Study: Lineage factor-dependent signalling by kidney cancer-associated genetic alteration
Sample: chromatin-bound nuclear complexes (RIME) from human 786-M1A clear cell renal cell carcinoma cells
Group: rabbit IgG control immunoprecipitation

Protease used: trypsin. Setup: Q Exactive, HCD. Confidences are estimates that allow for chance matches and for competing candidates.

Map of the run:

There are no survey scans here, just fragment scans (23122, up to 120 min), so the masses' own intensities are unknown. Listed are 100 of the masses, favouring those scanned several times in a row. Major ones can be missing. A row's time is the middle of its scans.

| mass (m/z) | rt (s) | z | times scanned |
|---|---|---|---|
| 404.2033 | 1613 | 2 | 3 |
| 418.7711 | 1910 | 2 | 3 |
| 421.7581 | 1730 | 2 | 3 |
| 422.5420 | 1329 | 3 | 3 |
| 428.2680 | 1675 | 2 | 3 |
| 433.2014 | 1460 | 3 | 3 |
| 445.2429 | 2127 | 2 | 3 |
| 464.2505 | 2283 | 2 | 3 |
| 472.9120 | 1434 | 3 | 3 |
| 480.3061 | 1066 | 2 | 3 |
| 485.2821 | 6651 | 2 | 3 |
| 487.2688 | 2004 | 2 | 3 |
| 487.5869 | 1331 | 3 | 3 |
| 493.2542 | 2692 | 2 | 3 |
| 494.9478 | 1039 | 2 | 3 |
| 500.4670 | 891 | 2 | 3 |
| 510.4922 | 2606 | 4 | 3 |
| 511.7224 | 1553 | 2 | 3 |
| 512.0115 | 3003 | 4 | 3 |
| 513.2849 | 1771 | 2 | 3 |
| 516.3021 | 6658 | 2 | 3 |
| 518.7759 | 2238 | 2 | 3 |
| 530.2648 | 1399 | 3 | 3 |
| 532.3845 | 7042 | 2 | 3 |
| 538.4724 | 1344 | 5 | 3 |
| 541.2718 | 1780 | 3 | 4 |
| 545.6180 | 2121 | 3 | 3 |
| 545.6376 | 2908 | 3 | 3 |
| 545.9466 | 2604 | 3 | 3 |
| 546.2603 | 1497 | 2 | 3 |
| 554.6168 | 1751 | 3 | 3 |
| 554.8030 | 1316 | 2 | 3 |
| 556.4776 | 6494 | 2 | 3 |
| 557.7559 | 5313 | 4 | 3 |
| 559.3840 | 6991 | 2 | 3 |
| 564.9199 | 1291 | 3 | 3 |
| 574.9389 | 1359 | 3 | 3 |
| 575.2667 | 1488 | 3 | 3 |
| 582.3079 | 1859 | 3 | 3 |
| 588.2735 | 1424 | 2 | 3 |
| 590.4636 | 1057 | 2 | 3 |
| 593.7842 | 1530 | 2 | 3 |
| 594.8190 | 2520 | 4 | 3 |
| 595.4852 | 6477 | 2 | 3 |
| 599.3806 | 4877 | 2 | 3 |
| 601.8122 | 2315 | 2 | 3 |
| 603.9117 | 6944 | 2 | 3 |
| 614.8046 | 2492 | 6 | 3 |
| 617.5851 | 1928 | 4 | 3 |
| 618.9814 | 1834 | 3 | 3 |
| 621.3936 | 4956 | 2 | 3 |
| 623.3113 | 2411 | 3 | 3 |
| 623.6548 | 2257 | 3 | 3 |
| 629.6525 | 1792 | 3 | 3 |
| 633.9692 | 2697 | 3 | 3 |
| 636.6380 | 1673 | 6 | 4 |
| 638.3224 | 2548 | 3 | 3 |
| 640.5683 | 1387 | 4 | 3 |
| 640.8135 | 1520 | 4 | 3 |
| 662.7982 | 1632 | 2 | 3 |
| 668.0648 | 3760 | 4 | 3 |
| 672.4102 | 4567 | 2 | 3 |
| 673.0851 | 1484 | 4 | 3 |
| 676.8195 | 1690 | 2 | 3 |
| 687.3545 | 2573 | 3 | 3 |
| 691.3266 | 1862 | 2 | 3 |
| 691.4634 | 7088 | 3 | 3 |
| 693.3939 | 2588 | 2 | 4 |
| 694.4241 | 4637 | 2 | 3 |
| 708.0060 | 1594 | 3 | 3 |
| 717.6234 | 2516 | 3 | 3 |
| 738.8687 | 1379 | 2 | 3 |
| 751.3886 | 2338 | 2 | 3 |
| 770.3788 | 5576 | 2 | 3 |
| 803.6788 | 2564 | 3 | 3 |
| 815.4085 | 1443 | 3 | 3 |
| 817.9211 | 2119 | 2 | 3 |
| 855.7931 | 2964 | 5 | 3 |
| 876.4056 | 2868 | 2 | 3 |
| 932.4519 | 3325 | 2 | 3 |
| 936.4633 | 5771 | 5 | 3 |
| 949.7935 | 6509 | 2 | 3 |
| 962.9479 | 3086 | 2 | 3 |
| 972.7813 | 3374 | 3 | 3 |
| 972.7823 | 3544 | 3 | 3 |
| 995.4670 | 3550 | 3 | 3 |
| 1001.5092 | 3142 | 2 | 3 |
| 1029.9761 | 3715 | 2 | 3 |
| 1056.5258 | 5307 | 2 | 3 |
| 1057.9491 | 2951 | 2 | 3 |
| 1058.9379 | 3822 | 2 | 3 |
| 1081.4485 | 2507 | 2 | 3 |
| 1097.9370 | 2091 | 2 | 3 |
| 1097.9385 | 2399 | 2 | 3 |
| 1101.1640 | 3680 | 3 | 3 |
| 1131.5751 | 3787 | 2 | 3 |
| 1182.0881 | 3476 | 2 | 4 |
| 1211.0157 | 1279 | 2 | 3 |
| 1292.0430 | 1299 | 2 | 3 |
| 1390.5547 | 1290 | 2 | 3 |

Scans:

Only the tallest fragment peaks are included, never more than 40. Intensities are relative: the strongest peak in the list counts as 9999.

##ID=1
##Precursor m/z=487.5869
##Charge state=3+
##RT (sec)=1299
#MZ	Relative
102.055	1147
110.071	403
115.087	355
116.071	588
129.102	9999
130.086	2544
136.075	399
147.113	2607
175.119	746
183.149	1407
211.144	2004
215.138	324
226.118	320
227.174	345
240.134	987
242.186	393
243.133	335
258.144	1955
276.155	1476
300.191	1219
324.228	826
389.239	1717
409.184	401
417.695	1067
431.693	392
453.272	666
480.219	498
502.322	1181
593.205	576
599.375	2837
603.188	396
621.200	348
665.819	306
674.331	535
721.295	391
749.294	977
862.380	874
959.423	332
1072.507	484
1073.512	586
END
Potential peptides:
  LEFPLDEDLELK, probability 85%
Annotation:
102.06  imm(E)
129.10  y1-H2O
130.09  y1-NH3
147.11  y1
215.14  a2
242.19  y2-H2O
243.13  b2
389.24  y3
502.32  y4
665.82  y11-NH3++
674.33  y11++
1072.51  b9
1073.51  b9 M+1

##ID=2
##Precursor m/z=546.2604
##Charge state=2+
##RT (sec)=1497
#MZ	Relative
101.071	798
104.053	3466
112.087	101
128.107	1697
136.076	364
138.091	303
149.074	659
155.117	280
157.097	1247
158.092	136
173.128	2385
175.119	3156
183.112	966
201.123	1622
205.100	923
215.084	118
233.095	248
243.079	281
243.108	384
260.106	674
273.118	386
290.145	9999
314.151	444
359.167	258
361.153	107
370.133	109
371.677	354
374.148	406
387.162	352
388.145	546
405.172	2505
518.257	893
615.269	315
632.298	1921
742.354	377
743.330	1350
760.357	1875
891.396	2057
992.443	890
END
Potential peptides:
  VTMQNLN(deam)DR, probability 99%
Annotation:
101.07  imm(Q)
104.05  imm(M)
112.09  imm(R-NH3)
158.09  y1-NH3
173.13  a2
175.12  y1
183.11  b2-H2O
201.12  b2
205.10  internal TM-CO
215.08  internal TM-H2O
233.10  internal TM
243.11  internal QN
260.11  internal MQ
273.12  y2-NH3
290.15  y2
314.15  b3-H2O
361.15  internal TMQ
371.68  y6-H2O++
374.15  internal MQN
387.16  y3-H2O
388.15  y3-NH3
405.17  y3
518.26  y4
615.27  y5-NH3
632.30  y5
743.33  y6-NH3
760.36  y6
891.40  y7
992.44  y8

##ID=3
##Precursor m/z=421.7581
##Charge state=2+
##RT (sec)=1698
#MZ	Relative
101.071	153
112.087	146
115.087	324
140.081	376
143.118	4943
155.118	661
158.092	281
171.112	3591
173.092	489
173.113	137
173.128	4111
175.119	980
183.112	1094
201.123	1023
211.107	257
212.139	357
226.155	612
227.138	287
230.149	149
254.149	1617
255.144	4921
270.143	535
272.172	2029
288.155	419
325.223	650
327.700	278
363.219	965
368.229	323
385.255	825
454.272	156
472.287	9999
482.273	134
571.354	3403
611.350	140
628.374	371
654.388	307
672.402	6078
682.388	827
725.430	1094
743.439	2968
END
Potential peptides:
  VATVSLPR, probability 99%
Annotation:
112.09  imm(R-NH3)
143.12  a2
158.09  y1-NH3
171.11  b2
173.09  internal AT
173.13  internal TV-CO
175.12  y1
183.11  internal TV-H2O
201.12  internal TV
254.15  b3-H2O
255.14  y2-NH3
270.14  internal TVS-H2O
272.17  y2
288.16  internal TVS
327.70  y6-H2O++
363.22  y7-H2O++
368.23  y3-NH3
385.26  y3
454.27  y4-H2O
472.29  y4
654.39  y6-H2O
672.40  y6
725.43  y7-H2O
743.44  y7

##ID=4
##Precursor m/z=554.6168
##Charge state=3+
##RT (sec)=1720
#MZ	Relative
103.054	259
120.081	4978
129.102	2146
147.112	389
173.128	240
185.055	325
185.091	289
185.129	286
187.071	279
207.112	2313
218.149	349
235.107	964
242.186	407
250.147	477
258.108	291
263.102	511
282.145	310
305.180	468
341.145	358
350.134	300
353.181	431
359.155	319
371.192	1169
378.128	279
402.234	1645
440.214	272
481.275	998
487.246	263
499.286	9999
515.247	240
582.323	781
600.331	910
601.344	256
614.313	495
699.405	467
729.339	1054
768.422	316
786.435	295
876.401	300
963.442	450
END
Potential peptides:
  LKGEATVSFDDPPSAK, probability 99%
Annotation:
120.08  imm(F)
129.10  y1-H2O
147.11  y1
185.09  internal PS
187.07  internal GE
207.11  internal SF-CO
218.15  y2
235.11  internal SF
242.19  b2
250.15  b5++
258.11  internal GEA
263.10  internal FD
282.15  internal PPS
305.18  y3
350.13  internal SFD
353.18  internal PPSA
359.16  internal GEAT
378.13  internal FDD
402.23  y4
481.28  b5-H2O
499.29  b5
582.32  b6-H2O
600.33  b6
614.31  y6
699.41  b7
729.34  y7
768.42  b8-H2O
786.44  b8
876.40  y8
963.44  y9

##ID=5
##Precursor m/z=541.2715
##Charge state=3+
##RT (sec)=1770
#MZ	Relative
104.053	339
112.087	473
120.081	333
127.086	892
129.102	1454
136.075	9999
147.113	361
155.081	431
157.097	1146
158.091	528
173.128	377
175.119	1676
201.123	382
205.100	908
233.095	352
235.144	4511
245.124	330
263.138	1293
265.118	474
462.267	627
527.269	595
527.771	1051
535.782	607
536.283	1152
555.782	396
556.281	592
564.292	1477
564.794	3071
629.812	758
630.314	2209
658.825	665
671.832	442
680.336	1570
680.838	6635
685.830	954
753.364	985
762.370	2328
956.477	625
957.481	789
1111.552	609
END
Potential peptides:
  VYTMGPPREELSSR, probability 99%
Annotation:
104.05  imm(M)
112.09  imm(R-NH3)
127.09  internal GP-CO
136.08  imm(Y)
155.08  internal GP
158.09  y1-NH3
173.13  internal LS-CO
175.12  y1
201.12  internal LS
205.10  internal TM-CO
233.10  internal TM
235.14  a2
263.14  b2
265.12  internal YT
462.27  y4
527.27  y9-NH3++
535.78  y9++
555.78  y10-NH3++
564.29  y10++
629.81  y11++
671.83  b12-H2O++
680.34  y12++
956.48  y8-NH3

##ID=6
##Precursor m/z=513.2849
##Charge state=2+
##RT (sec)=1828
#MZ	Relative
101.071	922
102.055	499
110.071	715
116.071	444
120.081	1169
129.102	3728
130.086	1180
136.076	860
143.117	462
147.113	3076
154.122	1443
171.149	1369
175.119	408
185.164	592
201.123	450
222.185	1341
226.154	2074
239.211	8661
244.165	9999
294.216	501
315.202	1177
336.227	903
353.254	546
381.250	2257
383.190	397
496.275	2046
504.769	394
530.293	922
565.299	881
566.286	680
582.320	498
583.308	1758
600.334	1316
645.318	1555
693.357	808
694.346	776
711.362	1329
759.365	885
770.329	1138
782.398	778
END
Potential peptides:
  KPAEVEQPK, probability 98%
Annotation:
101.07  imm(Q)
102.06  imm(E)
129.10  y1-H2O
130.09  y1-NH3
147.11  y1
226.15  b2
244.17  y2
383.19  b7-NH3++
504.77  precursor-NH3++
582.32  y5-H2O
583.31  y5-NH3
600.33  y5
711.36  y6-H2O
782.40  b7

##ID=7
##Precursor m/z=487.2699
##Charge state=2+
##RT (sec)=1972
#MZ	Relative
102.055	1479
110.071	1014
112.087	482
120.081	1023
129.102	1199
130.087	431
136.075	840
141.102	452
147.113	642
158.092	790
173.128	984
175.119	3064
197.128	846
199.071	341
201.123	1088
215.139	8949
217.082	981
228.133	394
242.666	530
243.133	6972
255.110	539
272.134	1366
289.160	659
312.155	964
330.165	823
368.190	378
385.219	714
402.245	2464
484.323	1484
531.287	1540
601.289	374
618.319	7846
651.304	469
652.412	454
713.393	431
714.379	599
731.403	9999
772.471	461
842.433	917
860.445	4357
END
Potential peptides:
  IEISELNR, probability 99%
Annotation:
102.06  imm(E)
112.09  imm(R-NH3)
158.09  y1-NH3
173.13  internal IS-CO
175.12  y1
199.07  internal SE-H2O
201.12  internal IS
215.14  a2
217.08  internal SE
228.13  internal LN
243.13  b2
272.13  y2-NH3
289.16  y2
312.16  internal EIS-H2O
330.17  internal EIS
385.22  y3-NH3
402.25  y3
531.29  y4
601.29  y5-NH3
618.32  y5
713.39  y6-H2O
714.38  y6-NH3
731.40  y6
842.43  y7-H2O
860.45  y7

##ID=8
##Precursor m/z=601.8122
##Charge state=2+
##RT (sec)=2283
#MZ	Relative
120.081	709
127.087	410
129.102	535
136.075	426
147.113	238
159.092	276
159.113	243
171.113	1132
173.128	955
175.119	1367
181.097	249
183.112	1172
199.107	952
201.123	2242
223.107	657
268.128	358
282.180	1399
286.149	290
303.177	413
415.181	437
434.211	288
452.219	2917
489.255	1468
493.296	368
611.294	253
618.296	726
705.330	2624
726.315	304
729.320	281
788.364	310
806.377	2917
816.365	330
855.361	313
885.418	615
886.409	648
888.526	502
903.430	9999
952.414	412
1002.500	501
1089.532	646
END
Potential peptides:
  LSVPTSEWQR, probability 99%
Annotation:
159.09  imm(W)
171.11  internal PT-CO
173.13  a2
175.12  y1
181.10  internal PT-H2O
183.11  b2-H2O
199.11  internal PT
201.12  b2
282.18  b3-H2O
286.15  y2-NH3
303.18  y2
415.18  internal PTSE
452.22  y7++
489.26  y3
618.30  y4
705.33  y5
729.32  internal PTSEWQ
788.36  y6-H2O
806.38  y6
885.42  y7-H2O
886.41  y7-NH3
903.43  y7
1002.50  y8
1089.53  y9

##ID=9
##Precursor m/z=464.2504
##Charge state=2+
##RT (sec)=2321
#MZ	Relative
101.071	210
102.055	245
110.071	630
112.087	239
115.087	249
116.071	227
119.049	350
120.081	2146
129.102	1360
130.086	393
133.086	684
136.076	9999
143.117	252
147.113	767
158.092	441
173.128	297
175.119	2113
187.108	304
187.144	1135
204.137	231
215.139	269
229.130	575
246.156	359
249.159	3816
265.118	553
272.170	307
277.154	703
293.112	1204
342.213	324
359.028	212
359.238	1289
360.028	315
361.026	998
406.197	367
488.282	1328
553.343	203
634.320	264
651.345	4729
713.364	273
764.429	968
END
Potential peptides:
  YLYEIAR, probability 99%
Annotation:
102.06  imm(E)
112.09  imm(R-NH3)
136.08  imm(Y)
158.09  y1-NH3
175.12  y1
229.13  y2-NH3
246.16  y2
249.16  a2
265.12  internal YE-CO
277.15  b2
293.11  internal YE
342.21  y3-NH3
359.24  y3
406.20  internal LYE
488.28  y4
634.32  y5-NH3
651.35  y5
764.43  y6

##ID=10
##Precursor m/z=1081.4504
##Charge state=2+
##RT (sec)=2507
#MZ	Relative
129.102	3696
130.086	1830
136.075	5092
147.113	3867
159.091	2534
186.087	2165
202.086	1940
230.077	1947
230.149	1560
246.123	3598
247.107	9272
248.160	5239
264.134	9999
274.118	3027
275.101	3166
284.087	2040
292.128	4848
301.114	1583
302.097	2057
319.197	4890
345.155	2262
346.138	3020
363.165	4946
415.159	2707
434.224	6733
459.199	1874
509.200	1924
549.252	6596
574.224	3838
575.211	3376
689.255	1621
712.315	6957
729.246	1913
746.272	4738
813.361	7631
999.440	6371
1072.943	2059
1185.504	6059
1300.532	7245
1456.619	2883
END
Potential peptides:
  QYANDNGVDGEWTYDDATK, probability 99%
Annotation:
129.10  y1-H2O
130.09  y1-NH3
136.08  imm(Y)
147.11  y1
159.09  imm(W)
186.09  internal AN
230.08  internal ND
230.15  y2-H2O
248.16  y2
264.13  a2
274.12  b2-H2O
275.10  b2-NH3
284.09  internal DGE-H2O
292.13  b2
301.11  internal AND
302.10  internal DGE
319.20  y3
345.16  b3-H2O
346.14  b3-NH3
363.17  b3
415.16  internal ANDN
434.22  y4
459.20  b4-H2O
549.25  y5
574.22  b5-H2O
575.21  b5-NH3
689.26  b6-NH3
712.32  y6
746.27  b7-NH3
813.36  y7
999.44  y8
1072.94  precursor-NH3++
1185.50  y10
1300.53  y11
1456.62  y13

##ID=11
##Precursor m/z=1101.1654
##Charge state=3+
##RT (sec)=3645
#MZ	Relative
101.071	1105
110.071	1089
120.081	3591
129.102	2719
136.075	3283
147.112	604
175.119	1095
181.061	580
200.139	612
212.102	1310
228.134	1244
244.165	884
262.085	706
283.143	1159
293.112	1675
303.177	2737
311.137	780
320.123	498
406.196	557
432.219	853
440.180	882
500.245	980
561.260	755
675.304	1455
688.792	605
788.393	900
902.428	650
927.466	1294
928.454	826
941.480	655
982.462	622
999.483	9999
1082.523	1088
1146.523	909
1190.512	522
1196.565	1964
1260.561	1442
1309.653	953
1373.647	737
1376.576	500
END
Potential peptides:
  ADNN(deam)FNKEQQN(deam)AFYEILNM(ox)PNLNEEQR, probability 20%
  ADNNFN(deam)KEQQN(deam)AFYEILNM(ox)PNLNEEQR, probability 20%
  ADN(deam)NFNKEQQN(deam)AFYEILNM(ox)PNLNEEQR, probability 20%
  ADNNFNKEQQ(deam)N(deam)AFYEILNM(ox)PNLNEEQR, probability 5%
Annotation, assuming the first:
101.07  imm(Q)
120.08  imm(F)
136.08  imm(Y)
175.12  y1
200.14  internal LN-CO
212.10  internal PN
228.13  internal LN
262.09  internal NM(ox)
283.14  internal FY-CO
293.11  internal YE
303.18  y2
311.14  internal FY
406.20  internal YEI
432.22  y3
440.18  internal FYE
500.25  y8++
561.26  y4
675.30  y5
688.79  b12++
788.39  y6
902.43  y7
982.46  y8-NH3
999.48  y8
1082.52  y9-CH4SO
1146.52  y9
1190.51  b10
1196.57  y10-CH4SO
1260.56  y10
1309.65  y11-CH4SO
1373.65  y11
1376.58  b12

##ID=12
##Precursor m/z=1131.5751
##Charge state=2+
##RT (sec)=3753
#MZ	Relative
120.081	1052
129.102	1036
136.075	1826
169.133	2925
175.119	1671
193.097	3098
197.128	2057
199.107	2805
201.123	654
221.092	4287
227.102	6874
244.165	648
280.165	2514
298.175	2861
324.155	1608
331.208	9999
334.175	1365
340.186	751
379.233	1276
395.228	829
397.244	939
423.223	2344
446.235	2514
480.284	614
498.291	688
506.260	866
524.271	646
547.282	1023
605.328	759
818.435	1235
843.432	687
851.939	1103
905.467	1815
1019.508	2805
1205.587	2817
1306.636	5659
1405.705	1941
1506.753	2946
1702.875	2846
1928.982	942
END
Potential peptides:
  GYLPEPVTVTWNSGTLTN(deam)GVR, probability 99%
Annotation:
136.08  imm(Y)
169.13  internal PV-CO
175.12  y1
193.10  a2
197.13  internal PV
199.11  internal PE-CO
201.12  internal VT
221.09  b2
227.10  internal PE
280.17  internal PVT-H2O
298.18  internal PVT
324.16  internal PEP
331.21  y3
334.18  b3
340.19  internal LPE
397.24  internal PVTV
423.22  internal PEPV
446.24  y4
498.29  internal PVTVT
524.27  internal PEPVT
547.28  y5
818.44  y8
843.43  y16-NH3++
851.94  y16++
905.47  y9
1019.51  y10
1205.59  y11
1306.64  y12
1405.71  y13
1506.75  y14
1702.88  y16
1928.98  y18

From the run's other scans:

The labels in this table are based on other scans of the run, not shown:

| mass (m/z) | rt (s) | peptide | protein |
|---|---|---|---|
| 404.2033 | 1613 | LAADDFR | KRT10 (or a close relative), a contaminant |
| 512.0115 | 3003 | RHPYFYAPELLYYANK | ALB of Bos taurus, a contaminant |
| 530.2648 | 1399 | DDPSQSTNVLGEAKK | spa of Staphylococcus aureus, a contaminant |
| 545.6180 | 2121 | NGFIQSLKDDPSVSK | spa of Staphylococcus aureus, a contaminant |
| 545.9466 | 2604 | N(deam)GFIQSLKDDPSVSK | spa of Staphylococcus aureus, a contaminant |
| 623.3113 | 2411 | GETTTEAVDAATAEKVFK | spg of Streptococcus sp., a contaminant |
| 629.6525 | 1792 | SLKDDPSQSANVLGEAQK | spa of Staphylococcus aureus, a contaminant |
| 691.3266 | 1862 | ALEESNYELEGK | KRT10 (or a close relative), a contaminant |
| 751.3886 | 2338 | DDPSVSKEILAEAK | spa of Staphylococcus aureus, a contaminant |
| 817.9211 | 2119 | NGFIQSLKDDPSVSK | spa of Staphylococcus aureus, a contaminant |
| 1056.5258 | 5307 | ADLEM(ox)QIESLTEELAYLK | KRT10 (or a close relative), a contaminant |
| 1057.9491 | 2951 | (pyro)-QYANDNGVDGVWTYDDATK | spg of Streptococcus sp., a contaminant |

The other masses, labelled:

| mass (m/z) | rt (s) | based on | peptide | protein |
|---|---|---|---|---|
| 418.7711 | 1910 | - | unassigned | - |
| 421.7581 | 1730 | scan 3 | VATVSLPR | Trypsin (P00761) of Sus scrofa, a contaminant |
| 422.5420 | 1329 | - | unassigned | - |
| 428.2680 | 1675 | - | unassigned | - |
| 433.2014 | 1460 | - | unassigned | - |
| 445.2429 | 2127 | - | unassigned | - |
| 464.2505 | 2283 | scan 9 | YLYEIAR | ALB of Bos taurus, a contaminant |
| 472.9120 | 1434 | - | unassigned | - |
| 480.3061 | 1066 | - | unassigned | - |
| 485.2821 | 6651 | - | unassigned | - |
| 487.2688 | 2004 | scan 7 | IEISELNR | KRT1 (or a close relative), a contaminant |
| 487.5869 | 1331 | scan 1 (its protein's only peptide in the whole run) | LEFPLDEDLELK | ZBTB12 (rests on one peptide) |
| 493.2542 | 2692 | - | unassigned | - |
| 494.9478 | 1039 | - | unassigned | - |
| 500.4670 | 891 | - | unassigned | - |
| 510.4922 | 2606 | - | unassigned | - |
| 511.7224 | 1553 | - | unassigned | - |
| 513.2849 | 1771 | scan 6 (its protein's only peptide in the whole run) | KPAEVEQPK | TRDN (rests on one peptide) |
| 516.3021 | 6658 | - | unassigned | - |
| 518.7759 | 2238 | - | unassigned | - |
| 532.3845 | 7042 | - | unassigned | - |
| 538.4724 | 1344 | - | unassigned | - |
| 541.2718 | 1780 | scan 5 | VYTMGPPREELSSR | - |
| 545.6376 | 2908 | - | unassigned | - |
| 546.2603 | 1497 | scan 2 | VTMQNLN(deam)DR | KRT10 (or a close relative), a contaminant |
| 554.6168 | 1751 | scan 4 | LKGEATVSFDDPPSAK | FUS |
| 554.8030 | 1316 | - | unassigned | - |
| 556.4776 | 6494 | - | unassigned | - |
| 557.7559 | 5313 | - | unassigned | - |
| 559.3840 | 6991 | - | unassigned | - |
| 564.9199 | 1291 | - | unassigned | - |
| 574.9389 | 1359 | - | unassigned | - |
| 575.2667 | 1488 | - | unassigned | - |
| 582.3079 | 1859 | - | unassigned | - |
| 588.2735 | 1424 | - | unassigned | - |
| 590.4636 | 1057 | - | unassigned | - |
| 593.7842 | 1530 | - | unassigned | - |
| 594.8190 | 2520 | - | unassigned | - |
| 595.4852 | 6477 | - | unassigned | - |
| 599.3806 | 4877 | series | likely an ethoxylated polymer, one of a series 44.026 Da apart in neutral mass | - |
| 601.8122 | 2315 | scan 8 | LSVPTSEWQR | - |
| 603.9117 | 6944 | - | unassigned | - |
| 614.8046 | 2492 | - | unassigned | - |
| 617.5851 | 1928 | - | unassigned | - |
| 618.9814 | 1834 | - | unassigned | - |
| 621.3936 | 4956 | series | likely an ethoxylated polymer, one of a series 44.026 Da apart in neutral mass | - |
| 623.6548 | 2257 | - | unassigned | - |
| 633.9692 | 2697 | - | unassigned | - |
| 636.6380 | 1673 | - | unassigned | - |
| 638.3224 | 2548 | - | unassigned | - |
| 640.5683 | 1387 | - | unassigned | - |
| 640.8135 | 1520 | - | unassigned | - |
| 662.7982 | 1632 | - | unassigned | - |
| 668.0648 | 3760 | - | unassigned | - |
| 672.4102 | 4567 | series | likely an ethoxylated polymer, one of a series 44.026 Da apart in neutral mass | - |
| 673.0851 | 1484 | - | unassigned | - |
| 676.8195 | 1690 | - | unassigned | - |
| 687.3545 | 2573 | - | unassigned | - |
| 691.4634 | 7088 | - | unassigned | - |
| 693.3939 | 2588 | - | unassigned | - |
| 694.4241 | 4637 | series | likely an ethoxylated polymer, one of a series 44.026 Da apart in neutral mass | - |
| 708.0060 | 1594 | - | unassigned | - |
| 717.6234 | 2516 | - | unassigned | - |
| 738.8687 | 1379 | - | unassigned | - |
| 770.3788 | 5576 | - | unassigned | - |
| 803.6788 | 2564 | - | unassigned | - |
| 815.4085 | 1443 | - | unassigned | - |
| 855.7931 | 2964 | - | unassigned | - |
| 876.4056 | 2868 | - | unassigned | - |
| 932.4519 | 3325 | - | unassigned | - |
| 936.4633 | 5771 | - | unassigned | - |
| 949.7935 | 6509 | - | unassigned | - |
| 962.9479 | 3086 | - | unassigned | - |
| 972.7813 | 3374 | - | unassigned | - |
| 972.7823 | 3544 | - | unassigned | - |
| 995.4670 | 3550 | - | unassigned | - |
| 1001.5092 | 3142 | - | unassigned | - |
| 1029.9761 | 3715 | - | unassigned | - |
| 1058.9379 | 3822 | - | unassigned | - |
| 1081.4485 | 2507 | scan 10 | QYANDNGVDGEWTYDDATK | spg of Streptococcus sp., a contaminant |
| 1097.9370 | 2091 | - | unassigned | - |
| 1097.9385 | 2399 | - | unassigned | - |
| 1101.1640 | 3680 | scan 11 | ADNN(deam)FNKEQQN(deam)AFYEILNM(ox)PNLNEEQR (only a guess) | spa of Staphylococcus aureus, a contaminant, if the peptide is right |
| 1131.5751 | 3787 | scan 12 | GYLPEPVTVTWNSGTLTN(deam)GVR | - |
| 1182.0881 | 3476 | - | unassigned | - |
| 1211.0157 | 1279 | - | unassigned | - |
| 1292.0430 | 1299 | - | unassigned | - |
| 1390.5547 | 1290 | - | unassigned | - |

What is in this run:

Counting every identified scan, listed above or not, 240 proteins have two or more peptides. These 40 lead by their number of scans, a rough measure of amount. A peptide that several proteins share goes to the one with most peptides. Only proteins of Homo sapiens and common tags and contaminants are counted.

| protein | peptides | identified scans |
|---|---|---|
| Immunoglobulin G-binding protein A (spa, P38507, Staphylococcus aureus), a common contaminant | 128 | 484 |
| Albumin (ALB, P02769, Bos taurus), a common contaminant | 54 | 259 |
| Immunoglobulin G-binding protein G (spg, P06654, Streptococcus sp.), a common contaminant | 50 | 130 |
| Keratin, type II cytoskeletal 1 (KRT1, P04264), a common contaminant | 54 | 116 |
| Keratin, type I cytoskeletal 10 (KRT10, P13645), a common contaminant | 38 | 95 |
| Keratin, type I cytoskeletal 9 (KRT9, P35527), a common contaminant | 40 | 82 |
| Keratin, type II cytoskeletal 2 epidermal (KRT2, P35908), a common contaminant | 49 | 81 |
| Keratin, type I cytoskeletal 16 (KRT16, P08779), a common contaminant | 31 | 42 |
| Complement C3 (C3, Q2UVX4, Bos taurus), a common contaminant | 26 | 30 |
| Vimentin (VIM, P08670) | 25 | 30 |
| Desmoplakin (DSP, P15924) | 27 | 28 |
| Nucleolar RNA helicase 2 (DDX21, Q9NR30) | 23 | 26 |
| Heterogeneous nuclear ribonucleoproteins A2/B1 (HNRNPA2B1, P22626) | 16 | 22 |
| Keratin, type II cytoskeletal 6B (KRT6B, P04259), a common contaminant | 14 | 22 |
| Keratin, type I cytoskeletal 14 (KRT14, P02533), a common contaminant | 14 | 22 |
| Nucleolin (NCL, P19338) | 18 | 21 |
| Keratin, type II cytoskeletal 5 (KRT5, P13647), a common contaminant | 15 | 20 |
| Proliferation marker protein Ki-67 (MKI67, P46013) | 19 | 19 |
| Keratin, type II cytoskeletal 4 (KRT4, P19013), a common contaminant | 16 | 19 |
| rRNA 2'-O-methyltransferase fibrillarin (FBL, P22087) | 12 | 18 |
| Histone H1.5 (H1-5, P16401) | 9 | 18 |
| Histone H4 (H4C1, P62805) | 10 | 16 |
| RNA-binding protein FUS (FUS, P35637) | 9 | 16 |
| ATP-dependent RNA helicase A (DHX9, Q08211) | 14 | 14 |
| Histone H1.4 (H1-4, P10412) | 8 | 14 |
| Junction plakoglobin (JUP, P14923) | 13 | 13 |
| Myb-binding protein 1A (MYBBP1A, Q9BQG0) | 13 | 13 |
| Heat shock cognate 71 kDa protein (HSPA8, P11142) | 12 | 13 |
| Heterogeneous nuclear ribonucleoprotein A3 (HNRNPA3, P51991) | 11 | 13 |
| Nucleolar protein 56 (NOP56, O00567) | 11 | 11 |
| ATP-dependent RNA helicase DDX18 (DDX18, Q9NVP1) | 11 | 11 |
| Nucleolar protein 58 (NOP58, Q9Y2X3) | 11 | 11 |
| Heterogeneous nuclear ribonucleoprotein K (HNRNPK, P61978) | 10 | 11 |
| RNA cytidine acetyltransferase (NAT10, Q9H0A0) | 10 | 11 |
| Actin, cytoplasmic 2 (ACTG1, P63261) (or a close relative) | 8 | 11 |
| Trypsin (P00761, Sus scrofa), a common contaminant | 6 | 11 |
| H/ACA ribonucleoprotein complex subunit DKC1 (DKC1, O60832) | 10 | 10 |
| Prelamin-A/C (LMNA, P02545) | 10 | 10 |
| Annexin A2 (ANXA2, P07355) | 10 | 10 |
| Ribosomal L1 domain-containing protein 1 (RSL1D1, O76021) | 10 | 10 |